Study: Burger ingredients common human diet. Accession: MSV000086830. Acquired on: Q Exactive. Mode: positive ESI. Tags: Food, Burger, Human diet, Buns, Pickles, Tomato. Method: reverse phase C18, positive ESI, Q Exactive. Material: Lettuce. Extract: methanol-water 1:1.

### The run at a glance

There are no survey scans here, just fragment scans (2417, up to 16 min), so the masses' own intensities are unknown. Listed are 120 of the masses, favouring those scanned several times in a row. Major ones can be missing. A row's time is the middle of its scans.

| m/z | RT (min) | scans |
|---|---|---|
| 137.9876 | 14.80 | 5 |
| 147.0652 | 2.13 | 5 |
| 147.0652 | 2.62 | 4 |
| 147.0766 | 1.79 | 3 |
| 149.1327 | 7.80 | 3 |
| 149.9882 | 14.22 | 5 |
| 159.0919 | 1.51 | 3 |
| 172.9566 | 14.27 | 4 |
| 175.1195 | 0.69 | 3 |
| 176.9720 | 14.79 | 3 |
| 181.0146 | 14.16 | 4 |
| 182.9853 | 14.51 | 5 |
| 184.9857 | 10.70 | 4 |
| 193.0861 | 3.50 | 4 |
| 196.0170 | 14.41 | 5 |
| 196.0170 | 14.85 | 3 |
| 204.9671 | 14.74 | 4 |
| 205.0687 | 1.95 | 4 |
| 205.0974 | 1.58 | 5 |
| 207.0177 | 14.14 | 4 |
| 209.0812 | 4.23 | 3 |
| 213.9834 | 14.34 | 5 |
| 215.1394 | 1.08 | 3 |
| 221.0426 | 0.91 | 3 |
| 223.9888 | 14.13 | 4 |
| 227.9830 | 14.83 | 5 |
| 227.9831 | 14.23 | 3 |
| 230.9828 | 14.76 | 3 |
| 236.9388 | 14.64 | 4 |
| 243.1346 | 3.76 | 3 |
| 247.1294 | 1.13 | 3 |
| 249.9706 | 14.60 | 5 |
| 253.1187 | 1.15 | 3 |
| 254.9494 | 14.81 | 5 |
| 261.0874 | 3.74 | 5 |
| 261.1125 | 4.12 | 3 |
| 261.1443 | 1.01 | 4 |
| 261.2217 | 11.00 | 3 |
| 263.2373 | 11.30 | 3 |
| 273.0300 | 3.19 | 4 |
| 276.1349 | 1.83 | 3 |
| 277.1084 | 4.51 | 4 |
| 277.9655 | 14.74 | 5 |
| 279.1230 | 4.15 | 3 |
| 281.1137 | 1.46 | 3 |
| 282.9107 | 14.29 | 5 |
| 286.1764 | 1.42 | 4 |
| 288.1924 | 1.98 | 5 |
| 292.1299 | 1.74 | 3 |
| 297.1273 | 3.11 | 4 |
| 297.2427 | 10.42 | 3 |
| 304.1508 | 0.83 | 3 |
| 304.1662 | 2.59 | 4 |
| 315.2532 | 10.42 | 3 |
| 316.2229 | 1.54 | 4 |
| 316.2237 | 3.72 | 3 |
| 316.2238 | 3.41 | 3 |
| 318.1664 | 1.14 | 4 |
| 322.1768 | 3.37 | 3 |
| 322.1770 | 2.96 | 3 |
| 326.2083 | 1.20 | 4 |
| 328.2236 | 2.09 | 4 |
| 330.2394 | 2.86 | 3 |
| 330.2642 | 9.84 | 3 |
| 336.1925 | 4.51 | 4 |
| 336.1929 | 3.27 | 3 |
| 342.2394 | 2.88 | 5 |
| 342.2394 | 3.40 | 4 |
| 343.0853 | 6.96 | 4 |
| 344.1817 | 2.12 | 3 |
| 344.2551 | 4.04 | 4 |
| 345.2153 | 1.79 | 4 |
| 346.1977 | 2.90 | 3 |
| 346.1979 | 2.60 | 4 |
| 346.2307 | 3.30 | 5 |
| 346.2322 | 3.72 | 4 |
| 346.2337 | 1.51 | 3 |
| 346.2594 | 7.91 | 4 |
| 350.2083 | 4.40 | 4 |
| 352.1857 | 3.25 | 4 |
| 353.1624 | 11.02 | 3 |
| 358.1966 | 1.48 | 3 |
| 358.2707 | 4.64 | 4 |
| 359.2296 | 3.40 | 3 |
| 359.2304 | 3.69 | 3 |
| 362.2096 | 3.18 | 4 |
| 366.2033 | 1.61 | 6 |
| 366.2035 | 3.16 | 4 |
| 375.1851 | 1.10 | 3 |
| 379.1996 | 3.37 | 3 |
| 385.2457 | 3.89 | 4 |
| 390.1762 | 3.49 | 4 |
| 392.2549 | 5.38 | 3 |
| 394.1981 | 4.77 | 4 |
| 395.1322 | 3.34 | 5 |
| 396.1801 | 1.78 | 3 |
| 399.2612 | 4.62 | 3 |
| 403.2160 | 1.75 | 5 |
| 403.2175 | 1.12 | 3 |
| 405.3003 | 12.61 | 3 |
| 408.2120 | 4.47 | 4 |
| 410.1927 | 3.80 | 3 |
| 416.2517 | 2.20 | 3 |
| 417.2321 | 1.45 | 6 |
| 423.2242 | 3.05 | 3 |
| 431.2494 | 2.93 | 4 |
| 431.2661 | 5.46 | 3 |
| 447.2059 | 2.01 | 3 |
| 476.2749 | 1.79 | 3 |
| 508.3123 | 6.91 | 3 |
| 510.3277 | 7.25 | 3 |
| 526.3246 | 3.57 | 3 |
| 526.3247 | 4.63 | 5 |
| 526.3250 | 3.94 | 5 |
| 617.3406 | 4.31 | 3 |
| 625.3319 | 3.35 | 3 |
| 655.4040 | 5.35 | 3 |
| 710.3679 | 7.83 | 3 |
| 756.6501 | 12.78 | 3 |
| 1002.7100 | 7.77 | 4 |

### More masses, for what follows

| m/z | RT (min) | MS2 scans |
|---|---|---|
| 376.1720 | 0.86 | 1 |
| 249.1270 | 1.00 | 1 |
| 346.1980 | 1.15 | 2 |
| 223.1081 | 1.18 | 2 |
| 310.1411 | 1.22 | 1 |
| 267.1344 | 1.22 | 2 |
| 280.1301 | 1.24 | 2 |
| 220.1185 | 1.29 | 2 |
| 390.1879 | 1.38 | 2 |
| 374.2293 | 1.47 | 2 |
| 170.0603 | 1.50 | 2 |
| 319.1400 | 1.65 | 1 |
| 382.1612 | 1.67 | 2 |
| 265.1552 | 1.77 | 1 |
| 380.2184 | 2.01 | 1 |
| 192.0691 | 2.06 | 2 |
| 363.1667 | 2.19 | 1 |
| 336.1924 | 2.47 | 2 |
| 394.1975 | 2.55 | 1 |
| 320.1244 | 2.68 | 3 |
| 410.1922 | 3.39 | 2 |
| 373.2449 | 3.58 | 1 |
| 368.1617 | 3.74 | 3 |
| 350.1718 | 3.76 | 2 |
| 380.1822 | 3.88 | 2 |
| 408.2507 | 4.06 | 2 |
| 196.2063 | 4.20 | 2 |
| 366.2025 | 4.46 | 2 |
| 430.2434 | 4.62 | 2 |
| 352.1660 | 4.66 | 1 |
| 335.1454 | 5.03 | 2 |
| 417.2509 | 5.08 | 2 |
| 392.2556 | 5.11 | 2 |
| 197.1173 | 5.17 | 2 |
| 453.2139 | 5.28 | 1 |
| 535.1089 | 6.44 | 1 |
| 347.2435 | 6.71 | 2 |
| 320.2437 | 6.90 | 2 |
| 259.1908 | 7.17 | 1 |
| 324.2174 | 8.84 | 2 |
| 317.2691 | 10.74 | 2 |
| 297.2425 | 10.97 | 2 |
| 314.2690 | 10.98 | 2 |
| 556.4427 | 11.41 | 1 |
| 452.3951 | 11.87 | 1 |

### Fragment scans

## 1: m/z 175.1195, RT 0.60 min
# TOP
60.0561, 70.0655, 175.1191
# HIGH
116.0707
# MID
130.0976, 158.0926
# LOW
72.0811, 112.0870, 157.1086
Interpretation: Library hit: Arginine; C6H14N4O2; [M+H]+; N=C(N)NCCCC(N)C(=O)O.
Fragment ions: m/z 175.1191 C6H15N4O2+ precursor; m/z 158.0926 C6H12N3O2+ (NH3 lost); m/z 157.1086 C6H13N4O+ (H2O lost); m/z 130.0976 C5H12N3O+ (CH3NO lost); m/z 116.0707 C5H10NO2+ (*CCCC(N)C(=O)O); m/z 112.0870 C5H10N3+ (CH5NO2 lost); m/z 72.0811 C4H10N+; m/z 70.0655 C4H8N+

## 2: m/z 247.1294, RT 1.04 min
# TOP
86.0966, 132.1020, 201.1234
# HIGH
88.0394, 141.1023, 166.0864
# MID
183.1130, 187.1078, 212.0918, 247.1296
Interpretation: Level 2: aspartylleucine | C10H18N2O5 | [M+H]+ | CC(C)CC(NC(=O)C(N)CC(=O)O)C(=O)O Isomers are not excluded.
Fragment ions: m/z 247.1296 C10H19N2O5+ precursor; m/z 212.0918 C10H14NO4+ (H2O + NH3 lost); m/z 201.1234 C9H17N2O3+ (CH2O2 lost); m/z 187.1078 C8H15N2O3+ (C2H4O2 lost); m/z 183.1130 C9H15N2O2+ (CH2O2 + H2O lost); m/z 166.0864 C9H12NO2+; m/z 141.1023 C7H13N2O+; m/z 132.1020 C6H14NO2+; m/z 88.0394 C3H6NO2+; m/z 86.0966 C5H12N+

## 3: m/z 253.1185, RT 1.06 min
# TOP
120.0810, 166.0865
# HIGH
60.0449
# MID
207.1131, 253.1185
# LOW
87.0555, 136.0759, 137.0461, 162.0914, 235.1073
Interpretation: [M+H]+ of Ser-phe (C12H16N2O4); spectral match. NC(CO)C(=O)NC(Cc1ccccc1)C(=O)O.
Fragment ions: m/z 253.1185 C12H17N2O4+ precursor; m/z 235.1073 C12H15N2O3+ (H2O lost); m/z 207.1131 C11H15N2O2+ (CH2O2 lost); m/z 166.0865 C9H12NO2+ (*NC(Cc1ccccc1)C(=O)O); m/z 162.0914 C10H12NO+ (C2H5NO3 lost); m/z 136.0759 C8H10NO+; m/z 120.0810 C8H10N+ phenylalanine immonium; m/z 87.0555 C3H7N2O+; m/z 60.0449 C2H6NO+

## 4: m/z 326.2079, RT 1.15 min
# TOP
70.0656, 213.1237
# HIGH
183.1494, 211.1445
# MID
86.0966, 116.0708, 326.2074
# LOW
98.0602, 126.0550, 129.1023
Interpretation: [M+H]+ of C16H27N3O4; a weak lead is Ile-Pro-Pro, CCC(C)C(N)C(=O)N1CCCC1C(=O)N1CCCC1C(=O)O or something close to it. (p = 0.57).
Fragment ions: m/z 326.2074 C16H28N3O4+ precursor; m/z 213.1237 C10H17N2O3+; m/z 211.1445 C11H19N2O2+; m/z 183.1494 C10H19N2O+; m/z 126.0550 C6H8NO2+; m/z 116.0708 C5H10NO2+; m/z 98.0602 C5H8NO+; m/z 86.0966 C5H12N+; m/z 70.0656 C4H8N+

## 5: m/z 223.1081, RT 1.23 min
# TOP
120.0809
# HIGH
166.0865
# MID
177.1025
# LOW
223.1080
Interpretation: Glycyl-L-phenylalanine, C11H14N2O3, [M+H]+, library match (level 2). SMILES c1ccccc1CC(NC(=O)CN)C(=O)O.
Fragment ions: m/z 223.1080 C11H15N2O3+ precursor; m/z 177.1025 C10H13N2O+ (CH2O2 lost); m/z 166.0865 C9H12NO2+ (*NC(Cc1ccccc1)C(=O)O); m/z 120.0809 C8H10N+ phenylalanine immonium

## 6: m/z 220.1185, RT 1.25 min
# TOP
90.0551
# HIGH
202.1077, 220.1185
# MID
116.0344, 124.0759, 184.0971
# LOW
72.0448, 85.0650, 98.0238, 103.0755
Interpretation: C9H17NO5, seen as [M+H]+. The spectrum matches pantothenic acid, CC(C)(CO)C(O)C(=O)NCCC(=O)O (MSI level 2).
Fragment ions: m/z 220.1185 C9H18NO5+ precursor; m/z 202.1077 C9H16NO4+ (H2O lost); m/z 184.0971 C9H14NO3+ (2 H2O lost); m/z 124.0759 C7H10NO+; m/z 116.0344 C4H6NO3+ (*C(=O)NCCC(=O)O); m/z 103.0755 C5H11O2+ (*C(O)C(C)(C)CO); m/z 98.0238 C4H4NO2+; m/z 90.0551 C3H8NO2+; m/z 85.0650 C5H9O+; m/z 72.0448 C3H6NO+

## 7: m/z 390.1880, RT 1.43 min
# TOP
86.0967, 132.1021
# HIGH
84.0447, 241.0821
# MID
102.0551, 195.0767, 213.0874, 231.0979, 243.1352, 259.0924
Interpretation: [M+H]+ of C16H27N3O8; a weak lead is Glu-Glu-Leu, CC(C)CC(NC(=O)C(CCC(=O)O)NC(=O)C(N)CCC(=O)O)C(=O)O or something close to it. (p = 0.52).
Fragment ions: m/z 259.0924 C10H15N2O6+; m/z 243.1352 C11H19N2O4+; m/z 241.0821 C10H13N2O5+; m/z 231.0979 C9H15N2O5+; m/z 213.0874 C9H13N2O4+; m/z 195.0767 C9H11N2O3+; m/z 132.1021 C6H14NO2+; m/z 102.0551 C4H8NO2+; m/z 86.0967 C5H12N+; m/z 84.0447 C4H6NO+
Structure candidates for C16H27N3O8 [M+H]+, most likely first: Glu-Glu-Leu, CC(C)CC(NC(=O)C(CCC(=O)O)NC(=O)C(N)CCC(=O)O)C(=O)O: 34%; Glu-Glu-Ile, CCC(C)C(NC(=O)C(CCC(=O)O)NC(=O)C(N)CCC(=O)O)C(=O)O: 10%; not listed: 56%

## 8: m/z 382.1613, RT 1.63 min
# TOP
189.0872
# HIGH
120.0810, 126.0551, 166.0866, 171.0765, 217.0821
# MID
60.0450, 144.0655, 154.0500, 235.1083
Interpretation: Likely Ser-Glu-Phe, NC(CO)C(=O)NC(CCC(=O)O)C(=O)NC(Cc1ccccc1)C(=O)O or a close isomer (C17H23N3O7, [M+H]+). (p = 0.74).
Fragment ions: m/z 235.1083 C12H15N2O3+; m/z 217.0821 C8H13N2O5+; m/z 189.0872 C7H13N2O4+; m/z 171.0765 C7H11N2O3+; m/z 166.0866 C9H12NO2+; m/z 154.0500 C7H8NO3+; m/z 144.0655 C6H10NO3+; m/z 126.0551 C6H8NO2+; m/z 120.0810 C8H10N+; m/z 60.0450 C2H6NO+

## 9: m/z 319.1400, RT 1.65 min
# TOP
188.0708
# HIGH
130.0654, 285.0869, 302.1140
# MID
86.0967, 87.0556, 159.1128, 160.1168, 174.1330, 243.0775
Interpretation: Likely Asn-Trp, NC(=O)CC(N)C(=O)NC(Cc1c[nH]c2ccccc12)C(=O)O or a close isomer (C15H18N4O4, [M+H]+). (p = 0.71).
Fragment ions: m/z 302.1140 C15H16N3O4+ (NH3 lost); m/z 243.0775 C13H11N2O3+ (C2H8N2O lost); m/z 188.0708 C11H10NO2+; m/z 159.1128 C7H15N2O2+; m/z 130.0654 C9H8N+; m/z 87.0556 C3H7N2O+; m/z 86.0967 C5H12N+

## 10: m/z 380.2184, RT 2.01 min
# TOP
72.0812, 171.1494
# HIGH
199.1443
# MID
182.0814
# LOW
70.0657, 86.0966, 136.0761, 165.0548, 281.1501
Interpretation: Likely Val-Val-Tyr, CC(C)C(N)C(=O)NC(C(=O)NC(Cc1ccc(O)cc1)C(=O)O)C(C)C or a close isomer (C19H29N3O5, [M+H]+). (p = 0.71).
Fragment ions: m/z 281.1501 C14H21N2O4+ (C5H9NO lost); m/z 199.1443 C10H19N2O2+; m/z 182.0814 C9H12NO3+; m/z 171.1494 C9H19N2O+; m/z 165.0548 C9H9O3+; m/z 72.0812 C4H10N+; m/z 70.0657 C4H8N+

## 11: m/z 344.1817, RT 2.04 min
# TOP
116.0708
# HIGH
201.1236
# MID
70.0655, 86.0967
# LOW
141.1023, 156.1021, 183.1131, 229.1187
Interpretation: [M+H]+ of C15H25N3O6; a weak lead is Asp-Ile-Pro, CCC(C)C(NC(=O)C(N)CC(=O)O)C(=O)N1CCCC1C(=O)O or something close to it. (p = 0.58).
Fragment ions: m/z 229.1187 C10H17N2O4+; m/z 201.1236 C9H17N2O3+; m/z 116.0708 C5H10NO2+; m/z 86.0967 C5H12N+; m/z 70.0655 C4H8N+

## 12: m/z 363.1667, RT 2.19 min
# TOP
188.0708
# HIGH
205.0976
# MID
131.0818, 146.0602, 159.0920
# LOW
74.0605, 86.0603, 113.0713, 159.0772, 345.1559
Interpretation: [M+H]+ of C17H22N4O5; a weak lead is CC(O)C(N)C(=O)NCC(=O)NC(Cc1c[nH]c2ccccc12)C(=O)O or something close to it. (p = 0.52).
Fragment ions: m/z 345.1559 C17H21N4O4+ (H2O lost); m/z 205.0976 C11H13N2O2+; m/z 188.0708 C11H10NO2+; m/z 159.0920 C10H11N2+; m/z 159.0772 C6H11N2O3+; m/z 146.0602 C9H8NO+; m/z 131.0818 C5H11N2O2+; m/z 113.0713 C5H9N2O+; m/z 86.0603 C4H8NO+; m/z 74.0605 C3H8NO+

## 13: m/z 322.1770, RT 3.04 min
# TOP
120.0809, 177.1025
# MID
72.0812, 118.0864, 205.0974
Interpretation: Likely Gly-Phe-Val, CC(C)C(NC(=O)C(Cc1ccccc1)NC(=O)CN)C(=O)O or a close isomer (C16H23N3O4, [M+H]+). (p = 0.75).
Fragment ions: m/z 205.0974 C11H13N2O2+; m/z 177.1025 C10H13N2O+; m/z 120.0809 C8H10N+; m/z 118.0864 C5H12NO2+; m/z 72.0812 C4H10N+

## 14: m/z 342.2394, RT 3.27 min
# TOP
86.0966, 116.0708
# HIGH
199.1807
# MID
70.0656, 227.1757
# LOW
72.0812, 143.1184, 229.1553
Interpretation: [M+H]+ of C17H31N3O4; a weak lead is Ile-Ile-Pro, CCC(C)C(N)C(=O)NC(C(=O)N1CCCC1C(=O)O)C(C)CC or something close to it. (p = 0.53). Likely class: Carboxylic acids and derivatives.
Fragment ions: m/z 227.1757 C12H23N2O2+; m/z 199.1807 C11H23N2O+; m/z 116.0708 C5H10NO2+; m/z 86.0966 C5H12N+; m/z 70.0656 C4H8N+
Structure candidates for C17H31N3O4 [M+H]+, most likely first: Ile-Ile-Pro, CCC(C)C(N)C(=O)NC(C(=O)N1CCCC1C(=O)O)C(C)CC: 25%; Ile-Leu-Pro, CCC(C)C(N)C(=O)NC(CC(C)C)C(=O)N1CCCC1C(=O)O: 8%; Leu-Ile-Pro, CCC(C)C(NC(=O)C(N)CC(C)C)C(=O)N1CCCC1C(=O)O: 5%; Leu-Leu-Pro, CC(C)CC(N)C(=O)NC(CC(C)C)C(=O)N1CCCC1C(=O)O: 5%; not listed: 57%

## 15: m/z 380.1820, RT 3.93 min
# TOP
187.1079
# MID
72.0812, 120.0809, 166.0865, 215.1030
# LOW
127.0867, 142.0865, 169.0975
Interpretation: Likely Asp-Val-Phe, CC(C)C(NC(=O)C(N)CC(=O)O)C(=O)NC(Cc1ccccc1)C(=O)O or a close isomer (C18H25N3O6, [M+H]+). (p = 0.71).
Fragment ions: m/z 215.1030 C9H15N2O4+; m/z 187.1079 C8H15N2O3+; m/z 169.0975 C8H13N2O2+; m/z 166.0865 C9H12NO2+; m/z 142.0865 C7H12NO2+; m/z 127.0867 C6H11N2O+; m/z 120.0809 C8H10N+; m/z 72.0812 C4H10N+

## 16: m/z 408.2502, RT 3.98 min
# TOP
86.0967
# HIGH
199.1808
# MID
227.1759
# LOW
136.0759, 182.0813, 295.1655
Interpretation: [M+H]+ of C21H33N3O5; a weak lead is Ile-Ile-Tyr, CCC(C)C(N)C(=O)NC(C(=O)NC(Cc1ccc(O)cc1)C(=O)O)C(C)CC or something close to it. (p = 0.53).
Fragment ions: m/z 295.1655 C15H23N2O4+; m/z 227.1759 C12H23N2O2+; m/z 199.1808 C11H23N2O+; m/z 182.0813 C9H12NO3+; m/z 86.0967 C5H12N+
Structure candidates for C21H33N3O5 [M+H]+, most likely first: Ile-Ile-Tyr, CCC(C)C(N)C(=O)NC(C(=O)NC(Cc1ccc(O)cc1)C(=O)O)C(C)CC: 14%; Ile-Leu-Tyr, CCC(C)C(N)C(=O)NC(CC(C)C)C(=O)NC(Cc1ccc(O)cc1)C(=O)O: 8%; Leu-Leu-Tyr, CC(C)CC(N)C(=O)NC(CC(C)C)C(=O)NC(Cc1ccc(O)cc1)C(=O)O: 6%; Leu-Ile-Tyr, CCC(C)C(NC(=O)C(N)CC(C)C)C(=O)NC(Cc1ccc(O)cc1)C(=O)O: 6%; not listed: 66%

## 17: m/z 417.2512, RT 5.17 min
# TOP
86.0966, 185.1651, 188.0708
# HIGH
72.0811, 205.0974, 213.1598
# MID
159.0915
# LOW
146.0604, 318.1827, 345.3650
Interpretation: [M+H]+ of C22H32N4O4; a weak lead is CCC(C)C(N)C(=O)NC(C(=O)NC(Cc1c[nH]c2ccccc12)C(=O)O)C(C)C or something close to it. (p = 0.53).
Fragment ions: m/z 213.1598 C11H21N2O2+; m/z 205.0974 C11H13N2O2+; m/z 188.0708 C11H10NO2+; m/z 185.1651 C10H21N2O+; m/z 159.0915 C10H11N2+; m/z 146.0604 C9H8NO+; m/z 86.0966 C5H12N+; m/z 72.0811 C4H10N+

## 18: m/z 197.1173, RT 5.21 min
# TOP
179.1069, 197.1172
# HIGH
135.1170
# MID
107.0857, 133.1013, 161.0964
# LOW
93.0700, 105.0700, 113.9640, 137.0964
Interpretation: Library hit: Loliolide; C11H16O3; [M+H]+; CC1(C)CC(O)CC2(C)OC(=O)C=C12.
Fragment ions: m/z 197.1172 C11H17O3+ precursor; m/z 179.1069 C11H15O2+ (H2O lost); m/z 161.0964 C11H13O+ (2 H2O lost); m/z 137.0964 C9H13O+ (C2H4O2 lost); m/z 135.1170 C10H15+ (CH2O3 lost); m/z 133.1013 C10H13+ (CH2O2 + H2O lost); m/z 107.0857 C8H11+ (C3H6O3 lost); m/z 105.0700 C8H9+ (C3H8O3 lost); m/z 93.0700 C7H9+

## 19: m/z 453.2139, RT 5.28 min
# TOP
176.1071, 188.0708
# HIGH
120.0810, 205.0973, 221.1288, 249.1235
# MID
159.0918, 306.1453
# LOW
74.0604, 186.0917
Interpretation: Likely CC(O)C(N)C(=O)NC(Cc1ccccc1)C(=O)NC(Cc1c[nH]c2ccccc12)C(=O)O or a close isomer (C24H28N4O5, [M+H]+). (p = 0.73). Likely class: Polypeptides.
Fragment ions: m/z 306.1453 C15H20N3O4+; m/z 249.1235 C13H17N2O3+; m/z 221.1288 C12H17N2O2+; m/z 205.0973 C11H13N2O2+; m/z 188.0708 C11H10NO2+; m/z 186.0917 C12H12NO+; m/z 176.1071 C11H14NO+; m/z 159.0918 C10H11N2+; m/z 120.0810 C8H10N+; m/z 74.0604 C3H8NO+

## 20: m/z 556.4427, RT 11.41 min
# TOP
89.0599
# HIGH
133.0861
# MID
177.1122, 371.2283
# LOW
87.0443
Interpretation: Likely Octaethylene glycol monododecyl ether, CCCCCCCCCCCCOCCOCCOCCOCCOCCOCCOCCOCCO or a close isomer (C28H58O9, [M+NH4]+). (p = 0.74).
Fragment ions: m/z 371.2283 C16H35O9+; m/z 177.1122 C8H17O4+; m/z 133.0861 C6H13O3+; m/z 89.0599 C4H9O2+; m/z 87.0443 C4H7O2+

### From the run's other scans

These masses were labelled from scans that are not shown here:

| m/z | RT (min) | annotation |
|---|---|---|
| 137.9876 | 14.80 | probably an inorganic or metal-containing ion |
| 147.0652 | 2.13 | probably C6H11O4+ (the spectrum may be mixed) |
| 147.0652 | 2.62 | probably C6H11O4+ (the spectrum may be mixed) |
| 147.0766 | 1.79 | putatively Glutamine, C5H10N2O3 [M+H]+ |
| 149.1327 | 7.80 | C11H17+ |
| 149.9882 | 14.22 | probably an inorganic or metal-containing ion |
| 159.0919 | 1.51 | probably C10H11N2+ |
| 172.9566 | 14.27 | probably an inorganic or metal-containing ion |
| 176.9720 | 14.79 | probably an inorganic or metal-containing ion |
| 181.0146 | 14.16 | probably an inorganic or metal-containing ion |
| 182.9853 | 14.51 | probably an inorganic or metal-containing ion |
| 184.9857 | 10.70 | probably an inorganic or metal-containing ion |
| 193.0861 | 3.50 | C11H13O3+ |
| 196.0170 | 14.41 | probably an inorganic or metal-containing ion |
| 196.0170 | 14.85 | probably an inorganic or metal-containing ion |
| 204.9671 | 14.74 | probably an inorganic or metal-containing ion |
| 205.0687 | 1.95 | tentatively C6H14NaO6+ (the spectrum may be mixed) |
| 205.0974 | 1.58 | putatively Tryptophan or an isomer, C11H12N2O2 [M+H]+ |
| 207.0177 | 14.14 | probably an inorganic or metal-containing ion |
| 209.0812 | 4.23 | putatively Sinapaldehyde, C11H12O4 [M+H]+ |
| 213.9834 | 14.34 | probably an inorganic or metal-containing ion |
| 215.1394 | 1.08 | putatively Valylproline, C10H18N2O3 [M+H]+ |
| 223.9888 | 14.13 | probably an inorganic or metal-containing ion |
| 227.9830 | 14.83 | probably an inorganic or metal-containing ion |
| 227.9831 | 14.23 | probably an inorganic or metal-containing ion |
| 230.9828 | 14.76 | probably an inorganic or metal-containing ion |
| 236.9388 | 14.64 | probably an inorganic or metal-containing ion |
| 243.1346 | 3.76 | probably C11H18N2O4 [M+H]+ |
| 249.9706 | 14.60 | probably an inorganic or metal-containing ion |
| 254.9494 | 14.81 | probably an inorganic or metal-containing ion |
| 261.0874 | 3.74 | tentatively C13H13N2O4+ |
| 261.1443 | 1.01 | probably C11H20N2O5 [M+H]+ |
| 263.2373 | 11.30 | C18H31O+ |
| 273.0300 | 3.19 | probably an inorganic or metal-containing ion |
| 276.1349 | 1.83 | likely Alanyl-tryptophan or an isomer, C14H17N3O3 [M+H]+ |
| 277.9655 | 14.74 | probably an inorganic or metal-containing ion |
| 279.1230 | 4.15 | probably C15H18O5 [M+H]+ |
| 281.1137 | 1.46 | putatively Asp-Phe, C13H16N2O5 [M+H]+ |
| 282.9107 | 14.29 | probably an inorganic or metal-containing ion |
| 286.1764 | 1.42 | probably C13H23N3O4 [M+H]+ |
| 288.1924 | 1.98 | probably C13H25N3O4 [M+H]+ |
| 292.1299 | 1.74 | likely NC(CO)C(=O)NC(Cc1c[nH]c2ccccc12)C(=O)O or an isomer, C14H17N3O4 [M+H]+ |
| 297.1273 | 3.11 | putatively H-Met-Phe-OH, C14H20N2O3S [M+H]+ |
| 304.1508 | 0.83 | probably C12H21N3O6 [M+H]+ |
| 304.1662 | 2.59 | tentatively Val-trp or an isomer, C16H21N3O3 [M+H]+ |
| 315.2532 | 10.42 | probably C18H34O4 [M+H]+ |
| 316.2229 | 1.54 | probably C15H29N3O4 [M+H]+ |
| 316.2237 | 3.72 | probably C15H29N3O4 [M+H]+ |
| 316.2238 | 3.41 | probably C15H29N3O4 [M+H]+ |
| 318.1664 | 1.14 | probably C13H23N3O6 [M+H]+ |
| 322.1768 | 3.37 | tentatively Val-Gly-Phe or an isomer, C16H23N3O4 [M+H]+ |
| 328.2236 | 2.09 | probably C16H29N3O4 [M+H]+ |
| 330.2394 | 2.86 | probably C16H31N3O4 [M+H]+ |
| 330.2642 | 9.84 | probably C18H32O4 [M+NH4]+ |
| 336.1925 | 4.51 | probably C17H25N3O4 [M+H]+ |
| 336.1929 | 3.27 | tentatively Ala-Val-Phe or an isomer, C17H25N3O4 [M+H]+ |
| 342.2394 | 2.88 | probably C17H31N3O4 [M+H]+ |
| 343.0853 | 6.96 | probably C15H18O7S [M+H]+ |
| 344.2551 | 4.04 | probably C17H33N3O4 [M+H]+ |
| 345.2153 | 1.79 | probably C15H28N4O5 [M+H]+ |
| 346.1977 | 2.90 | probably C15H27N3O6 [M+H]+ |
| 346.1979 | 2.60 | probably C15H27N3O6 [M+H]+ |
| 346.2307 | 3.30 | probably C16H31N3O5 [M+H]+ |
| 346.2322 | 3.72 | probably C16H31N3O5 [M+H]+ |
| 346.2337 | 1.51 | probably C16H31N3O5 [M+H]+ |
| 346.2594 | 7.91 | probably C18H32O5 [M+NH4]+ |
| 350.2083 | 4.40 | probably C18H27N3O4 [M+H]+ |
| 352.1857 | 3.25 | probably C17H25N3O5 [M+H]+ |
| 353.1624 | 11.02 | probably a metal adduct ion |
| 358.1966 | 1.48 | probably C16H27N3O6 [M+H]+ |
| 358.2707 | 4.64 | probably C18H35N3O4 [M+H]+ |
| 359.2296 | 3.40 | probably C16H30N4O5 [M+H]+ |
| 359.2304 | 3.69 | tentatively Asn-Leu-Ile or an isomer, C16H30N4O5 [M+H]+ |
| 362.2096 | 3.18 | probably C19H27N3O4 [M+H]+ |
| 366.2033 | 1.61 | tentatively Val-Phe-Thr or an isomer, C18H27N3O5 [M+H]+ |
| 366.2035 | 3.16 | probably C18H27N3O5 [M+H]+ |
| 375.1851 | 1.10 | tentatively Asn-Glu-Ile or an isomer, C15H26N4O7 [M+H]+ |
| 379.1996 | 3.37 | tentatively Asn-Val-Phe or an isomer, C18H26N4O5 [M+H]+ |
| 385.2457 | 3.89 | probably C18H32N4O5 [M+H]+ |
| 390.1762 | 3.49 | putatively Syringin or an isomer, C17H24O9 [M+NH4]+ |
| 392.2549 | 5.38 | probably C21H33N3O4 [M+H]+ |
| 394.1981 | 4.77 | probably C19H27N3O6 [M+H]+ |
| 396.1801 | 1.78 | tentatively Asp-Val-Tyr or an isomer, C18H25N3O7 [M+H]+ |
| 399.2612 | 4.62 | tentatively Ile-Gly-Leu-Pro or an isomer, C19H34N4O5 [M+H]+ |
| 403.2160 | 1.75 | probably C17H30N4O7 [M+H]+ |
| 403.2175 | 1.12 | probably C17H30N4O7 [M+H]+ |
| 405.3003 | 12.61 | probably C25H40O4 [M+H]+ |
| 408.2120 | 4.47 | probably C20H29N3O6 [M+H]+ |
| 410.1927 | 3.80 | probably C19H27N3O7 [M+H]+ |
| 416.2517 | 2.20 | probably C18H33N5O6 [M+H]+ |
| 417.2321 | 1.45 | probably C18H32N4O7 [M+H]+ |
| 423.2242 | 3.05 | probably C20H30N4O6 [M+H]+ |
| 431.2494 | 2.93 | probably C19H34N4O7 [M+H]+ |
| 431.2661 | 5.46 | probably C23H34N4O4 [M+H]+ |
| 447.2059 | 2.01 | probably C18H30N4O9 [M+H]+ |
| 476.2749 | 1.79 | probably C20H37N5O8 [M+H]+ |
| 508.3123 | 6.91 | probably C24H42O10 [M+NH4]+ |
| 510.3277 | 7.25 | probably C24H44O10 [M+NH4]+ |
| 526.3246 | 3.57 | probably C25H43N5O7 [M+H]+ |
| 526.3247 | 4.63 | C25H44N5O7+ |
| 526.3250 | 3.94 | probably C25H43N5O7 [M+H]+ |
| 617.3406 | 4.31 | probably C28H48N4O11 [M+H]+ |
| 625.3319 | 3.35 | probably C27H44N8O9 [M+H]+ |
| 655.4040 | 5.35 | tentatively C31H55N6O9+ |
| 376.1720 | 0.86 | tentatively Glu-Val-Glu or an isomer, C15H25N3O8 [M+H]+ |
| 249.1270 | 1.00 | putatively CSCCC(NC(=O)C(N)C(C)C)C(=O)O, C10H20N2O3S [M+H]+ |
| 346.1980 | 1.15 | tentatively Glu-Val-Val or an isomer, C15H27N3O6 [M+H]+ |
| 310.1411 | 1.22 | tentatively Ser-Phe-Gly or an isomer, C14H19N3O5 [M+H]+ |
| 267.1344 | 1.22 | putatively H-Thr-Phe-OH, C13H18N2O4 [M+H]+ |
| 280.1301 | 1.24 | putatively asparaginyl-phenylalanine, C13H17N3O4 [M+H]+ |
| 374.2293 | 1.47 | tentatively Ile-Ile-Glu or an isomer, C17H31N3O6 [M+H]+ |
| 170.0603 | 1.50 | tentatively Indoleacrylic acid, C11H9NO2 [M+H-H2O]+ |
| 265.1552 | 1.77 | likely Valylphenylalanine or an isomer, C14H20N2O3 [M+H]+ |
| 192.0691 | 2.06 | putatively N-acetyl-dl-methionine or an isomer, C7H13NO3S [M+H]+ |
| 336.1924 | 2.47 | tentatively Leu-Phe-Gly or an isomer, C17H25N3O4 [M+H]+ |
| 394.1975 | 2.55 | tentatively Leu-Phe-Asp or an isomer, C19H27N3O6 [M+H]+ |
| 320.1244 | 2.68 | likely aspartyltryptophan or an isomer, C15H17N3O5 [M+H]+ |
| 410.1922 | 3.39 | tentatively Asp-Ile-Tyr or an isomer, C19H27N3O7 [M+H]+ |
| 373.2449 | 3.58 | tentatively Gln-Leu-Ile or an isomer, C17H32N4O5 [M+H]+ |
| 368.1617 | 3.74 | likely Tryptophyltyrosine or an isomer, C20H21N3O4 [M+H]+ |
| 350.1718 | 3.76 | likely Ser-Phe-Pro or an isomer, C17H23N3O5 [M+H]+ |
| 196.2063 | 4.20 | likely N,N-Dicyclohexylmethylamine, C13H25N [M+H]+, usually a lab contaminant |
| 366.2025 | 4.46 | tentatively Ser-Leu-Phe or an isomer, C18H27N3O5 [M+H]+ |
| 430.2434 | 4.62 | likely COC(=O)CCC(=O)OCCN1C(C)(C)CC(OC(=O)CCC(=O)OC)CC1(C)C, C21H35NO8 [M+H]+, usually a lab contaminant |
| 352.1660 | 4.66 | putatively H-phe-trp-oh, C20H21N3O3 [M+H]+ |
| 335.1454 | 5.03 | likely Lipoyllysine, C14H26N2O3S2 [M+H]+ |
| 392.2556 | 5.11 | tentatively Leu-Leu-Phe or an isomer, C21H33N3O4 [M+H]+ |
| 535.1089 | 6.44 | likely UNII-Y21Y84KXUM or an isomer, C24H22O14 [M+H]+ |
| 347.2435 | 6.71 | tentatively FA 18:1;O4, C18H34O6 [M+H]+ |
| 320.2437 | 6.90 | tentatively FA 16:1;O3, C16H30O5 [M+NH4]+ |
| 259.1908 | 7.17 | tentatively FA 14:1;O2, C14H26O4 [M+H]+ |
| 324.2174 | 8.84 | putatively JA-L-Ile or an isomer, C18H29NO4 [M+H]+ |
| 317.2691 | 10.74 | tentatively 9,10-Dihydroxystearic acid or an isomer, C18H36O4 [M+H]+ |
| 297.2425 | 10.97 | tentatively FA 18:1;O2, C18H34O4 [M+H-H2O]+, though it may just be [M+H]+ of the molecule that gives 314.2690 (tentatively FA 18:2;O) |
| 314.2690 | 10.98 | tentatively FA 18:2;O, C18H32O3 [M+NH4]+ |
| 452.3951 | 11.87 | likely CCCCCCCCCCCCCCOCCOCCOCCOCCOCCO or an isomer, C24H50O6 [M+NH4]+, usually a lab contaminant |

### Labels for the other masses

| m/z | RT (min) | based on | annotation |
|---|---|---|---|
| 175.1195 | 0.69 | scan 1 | putatively Arginine, C6H14N4O2 [M+H]+ |
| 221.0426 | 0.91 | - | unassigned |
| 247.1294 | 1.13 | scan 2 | putatively aspartylleucine or an isomer, C10H18N2O5 [M+H]+ |
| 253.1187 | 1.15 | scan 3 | putatively Ser-phe, C12H16N2O4 [M+H]+ |
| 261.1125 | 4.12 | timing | probably [M+H-H2O]+ of the molecule that gives 279.1230 (C15H18O5) |
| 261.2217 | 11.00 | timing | probably [M+H-2H2O]+ of the molecule that gives 314.2690 (tentatively FA 18:2;O) |
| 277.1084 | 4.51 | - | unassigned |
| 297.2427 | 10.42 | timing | probably [M+H-H2O]+ of the molecule that gives 315.2532 (C18H34O4) |
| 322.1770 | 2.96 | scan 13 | likely Gly-Phe-Val or an isomer, C16H23N3O4 [M+H]+ |
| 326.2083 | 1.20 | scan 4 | tentatively Ile-Pro-Pro or an isomer, C16H27N3O4 [M+H]+ |
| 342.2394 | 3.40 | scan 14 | tentatively Ile-Ile-Pro or an isomer, C17H31N3O4 [M+H]+ |
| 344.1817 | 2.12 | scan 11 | tentatively Asp-Ile-Pro or an isomer, C15H25N3O6 [M+H]+ |
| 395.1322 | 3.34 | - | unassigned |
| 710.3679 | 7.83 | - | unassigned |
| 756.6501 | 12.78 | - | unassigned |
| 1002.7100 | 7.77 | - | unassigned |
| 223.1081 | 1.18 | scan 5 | putatively Glycyl-L-phenylalanine, C11H14N2O3 [M+H]+ |
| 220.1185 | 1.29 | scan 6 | putatively pantothenic acid, C9H17NO5 [M+H]+ |
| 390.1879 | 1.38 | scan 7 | tentatively Glu-Glu-Leu or an isomer, C16H27N3O8 [M+H]+ |
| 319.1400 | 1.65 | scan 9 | likely Asn-Trp or an isomer, C15H18N4O4 [M+H]+ |
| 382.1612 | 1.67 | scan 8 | likely Ser-Glu-Phe or an isomer, C17H23N3O7 [M+H]+ |
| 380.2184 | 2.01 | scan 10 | likely Val-Val-Tyr or an isomer, C19H29N3O5 [M+H]+ |
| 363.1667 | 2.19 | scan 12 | tentatively CC(O)C(N)C(=O)NCC(=O)NC(Cc1c[nH]c2ccccc12)C(=O)O or an isomer, C17H22N4O5 [M+H]+ |
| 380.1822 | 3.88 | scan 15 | likely Asp-Val-Phe or an isomer, C18H25N3O6 [M+H]+ |
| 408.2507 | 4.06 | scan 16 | tentatively Ile-Ile-Tyr or an isomer, C21H33N3O5 [M+H]+ |
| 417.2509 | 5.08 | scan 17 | tentatively CCC(C)C(N)C(=O)NC(C(=O)NC(Cc1c[nH]c2ccccc12)C(=O)O)C(C)C or an isomer, C22H32N4O4 [M+H]+ |
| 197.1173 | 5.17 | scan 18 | putatively Loliolide, C11H16O3 [M+H]+ |
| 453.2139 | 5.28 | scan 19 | likely CC(O)C(N)C(=O)NC(Cc1ccccc1)C(=O)NC(Cc1c[nH]c2ccccc12)C(=O)O or an isomer, C24H28N4O5 [M+H]+ |
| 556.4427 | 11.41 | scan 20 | likely Octaethylene glycol monododecyl ether or an isomer, C28H58O9 [M+NH4]+, usually a lab contaminant |

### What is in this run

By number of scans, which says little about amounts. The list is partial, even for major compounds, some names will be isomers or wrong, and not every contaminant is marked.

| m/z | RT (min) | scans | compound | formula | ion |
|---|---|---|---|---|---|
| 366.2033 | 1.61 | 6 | tentatively Val-Phe-Thr or an isomer | C18H27N3O5 | [M+H]+ |
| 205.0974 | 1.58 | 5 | putatively Tryptophan or an isomer | C11H12N2O2 | [M+H]+ |
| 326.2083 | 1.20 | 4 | tentatively Ile-Pro-Pro or an isomer | C16H27N3O4 | [M+H]+ |
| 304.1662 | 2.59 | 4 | tentatively Val-trp or an isomer | C16H21N3O3 | [M+H]+ |
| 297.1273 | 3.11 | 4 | putatively H-Met-Phe-OH | C14H20N2O3S | [M+H]+ |
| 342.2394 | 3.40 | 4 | tentatively Ile-Ile-Pro or an isomer | C17H31N3O4 | [M+H]+ |
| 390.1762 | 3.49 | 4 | putatively Syringin or an isomer | C17H24O9 | [M+NH4]+ |
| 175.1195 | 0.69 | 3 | putatively Arginine | C6H14N4O2 | [M+H]+ |
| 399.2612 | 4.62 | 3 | tentatively Ile-Gly-Leu-Pro or an isomer | C19H34N4O5 | [M+H]+ |
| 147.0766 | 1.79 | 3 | putatively Glutamine | C5H10N2O3 | [M+H]+ |
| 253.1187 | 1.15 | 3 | putatively Ser-phe | C12H16N2O4 | [M+H]+ |
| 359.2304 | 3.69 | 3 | tentatively Asn-Leu-Ile or an isomer | C16H30N4O5 | [M+H]+ |
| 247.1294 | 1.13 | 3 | putatively aspartylleucine or an isomer | C10H18N2O5 | [M+H]+ |
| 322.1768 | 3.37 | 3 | tentatively Val-Gly-Phe or an isomer | C16H23N3O4 | [M+H]+ |
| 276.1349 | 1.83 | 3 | likely Alanyl-tryptophan or an isomer | C14H17N3O3 | [M+H]+ |
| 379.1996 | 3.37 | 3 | tentatively Asn-Val-Phe or an isomer | C18H26N4O5 | [M+H]+ |
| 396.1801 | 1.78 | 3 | tentatively Asp-Val-Tyr or an isomer | C18H25N3O7 | [M+H]+ |
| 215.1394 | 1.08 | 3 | putatively Valylproline | C10H18N2O3 | [M+H]+ |
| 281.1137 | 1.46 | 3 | putatively Asp-Phe | C13H16N2O5 | [M+H]+ |
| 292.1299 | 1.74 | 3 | likely NC(CO)C(=O)NC(Cc1c[nH]c2ccccc12)C(=O)O or an isomer | C14H17N3O4 | [M+H]+ |
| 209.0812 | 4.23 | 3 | putatively Sinapaldehyde | C11H12O4 | [M+H]+ |
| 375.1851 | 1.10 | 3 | tentatively Asn-Glu-Ile or an isomer | C15H26N4O7 | [M+H]+ |
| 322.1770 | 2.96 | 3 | likely Gly-Phe-Val or an isomer | C16H23N3O4 | [M+H]+ |
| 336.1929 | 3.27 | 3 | tentatively Ala-Val-Phe or an isomer | C17H25N3O4 | [M+H]+ |
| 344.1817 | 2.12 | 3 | tentatively Asp-Ile-Pro or an isomer | C15H25N3O6 | [M+H]+ |
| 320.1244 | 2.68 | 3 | likely aspartyltryptophan or an isomer | C15H17N3O5 | [M+H]+ |
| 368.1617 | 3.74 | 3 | likely Tryptophyltyrosine or an isomer | C20H21N3O4 | [M+H]+ |
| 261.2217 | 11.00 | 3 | tentatively FA 18:2;O | C18H32O3 | probably [M+H-2H2O]+ |
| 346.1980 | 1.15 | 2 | tentatively Glu-Val-Val or an isomer | C15H27N3O6 | [M+H]+ |
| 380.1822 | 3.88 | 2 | likely Asp-Val-Phe or an isomer | C18H25N3O6 | [M+H]+ |
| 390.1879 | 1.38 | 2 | tentatively Glu-Glu-Leu or an isomer | C16H27N3O8 | [M+H]+ |
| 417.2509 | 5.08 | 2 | tentatively CCC(C)C(N)C(=O)NC(C(=O)NC(Cc1c[nH]c2ccccc12)C(=O)O)C(C)C or an isomer | C22H32N4O4 | [M+H]+ |
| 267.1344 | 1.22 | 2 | putatively H-Thr-Phe-OH | C13H18N2O4 | [M+H]+ |
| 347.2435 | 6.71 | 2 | tentatively FA 18:1;O4 | C18H34O6 | [M+H]+ |
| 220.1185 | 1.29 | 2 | putatively pantothenic acid | C9H17NO5 | [M+H]+ |
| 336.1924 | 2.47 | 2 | tentatively Leu-Phe-Gly or an isomer | C17H25N3O4 | [M+H]+ |
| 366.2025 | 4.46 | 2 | tentatively Ser-Leu-Phe or an isomer | C18H27N3O5 | [M+H]+ |
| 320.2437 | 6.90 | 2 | tentatively FA 16:1;O3 | C16H30O5 | [M+NH4]+ |
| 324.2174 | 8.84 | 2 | putatively JA-L-Ile or an isomer | C18H29NO4 | [M+H]+ |
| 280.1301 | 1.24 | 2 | putatively asparaginyl-phenylalanine | C13H17N3O4 | [M+H]+ |
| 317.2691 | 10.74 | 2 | tentatively 9,10-Dihydroxystearic acid or an isomer | C18H36O4 | [M+H]+ |
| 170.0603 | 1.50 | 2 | tentatively Indoleacrylic acid | C11H9NO2 | [M+H-H2O]+ |
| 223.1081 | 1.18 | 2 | putatively Glycyl-L-phenylalanine | C11H14N2O3 | [M+H]+ |
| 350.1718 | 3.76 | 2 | likely Ser-Phe-Pro or an isomer | C17H23N3O5 | [M+H]+ |
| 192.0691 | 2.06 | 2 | putatively N-acetyl-dl-methionine or an isomer | C7H13NO3S | [M+H]+ |
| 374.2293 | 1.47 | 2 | tentatively Ile-Ile-Glu or an isomer | C17H31N3O6 | [M+H]+ |
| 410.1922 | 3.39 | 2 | tentatively Asp-Ile-Tyr or an isomer | C19H27N3O7 | [M+H]+ |
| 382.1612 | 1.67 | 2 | likely Ser-Glu-Phe or an isomer | C17H23N3O7 | [M+H]+ |
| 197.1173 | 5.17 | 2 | putatively Loliolide | C11H16O3 | [M+H]+ |
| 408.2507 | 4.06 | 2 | tentatively Ile-Ile-Tyr or an isomer | C21H33N3O5 | [M+H]+ |
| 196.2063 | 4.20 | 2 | likely N,N-Dicyclohexylmethylamine, usually a lab contaminant | C13H25N | [M+H]+ |
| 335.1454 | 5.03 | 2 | likely Lipoyllysine | C14H26N2O3S2 | [M+H]+ |
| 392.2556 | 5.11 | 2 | tentatively Leu-Leu-Phe or an isomer | C21H33N3O4 | [M+H]+ |
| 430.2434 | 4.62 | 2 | likely COC(=O)CCC(=O)OCCN1C(C)(C)CC(OC(=O)CCC(=O)OC)CC1(C)C, usually a lab contaminant | C21H35NO8 | [M+H]+ |
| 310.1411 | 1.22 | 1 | tentatively Ser-Phe-Gly or an isomer | C14H19N3O5 | [M+H]+ |
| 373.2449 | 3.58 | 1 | tentatively Gln-Leu-Ile or an isomer | C17H32N4O5 | [M+H]+ |
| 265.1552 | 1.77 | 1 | likely Valylphenylalanine or an isomer | C14H20N2O3 | [M+H]+ |
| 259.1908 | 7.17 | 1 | tentatively FA 14:1;O2 | C14H26O4 | [M+H]+ |
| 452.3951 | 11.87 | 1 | likely CCCCCCCCCCCCCCOCCOCCOCCOCCOCCO or an isomer, usually a lab contaminant | C24H50O6 | [M+NH4]+ |
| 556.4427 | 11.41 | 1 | likely Octaethylene glycol monododecyl ether or an isomer, usually a lab contaminant | C28H58O9 | [M+NH4]+ |
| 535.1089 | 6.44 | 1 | likely UNII-Y21Y84KXUM or an isomer | C24H22O14 | [M+H]+ |
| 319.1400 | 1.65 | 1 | likely Asn-Trp or an isomer | C15H18N4O4 | [M+H]+ |
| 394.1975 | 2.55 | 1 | tentatively Leu-Phe-Asp or an isomer | C19H27N3O6 | [M+H]+ |
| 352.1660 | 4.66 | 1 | putatively H-phe-trp-oh | C20H21N3O3 | [M+H]+ |
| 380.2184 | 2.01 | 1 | likely Val-Val-Tyr or an isomer | C19H29N3O5 | [M+H]+ |
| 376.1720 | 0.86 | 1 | tentatively Glu-Val-Glu or an isomer | C15H25N3O8 | [M+H]+ |
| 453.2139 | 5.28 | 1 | likely CC(O)C(N)C(=O)NC(Cc1ccccc1)C(=O)NC(Cc1c[nH]c2ccccc12)C(=O)O or an isomer | C24H28N4O5 | [M+H]+ |
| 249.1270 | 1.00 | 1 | putatively CSCCC(NC(=O)C(N)C(C)C)C(=O)O | C10H20N2O3S | [M+H]+ |
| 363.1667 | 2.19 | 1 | tentatively CC(O)C(N)C(=O)NCC(=O)NC(Cc1c[nH]c2ccccc12)C(=O)O or an isomer | C17H22N4O5 | [M+H]+ |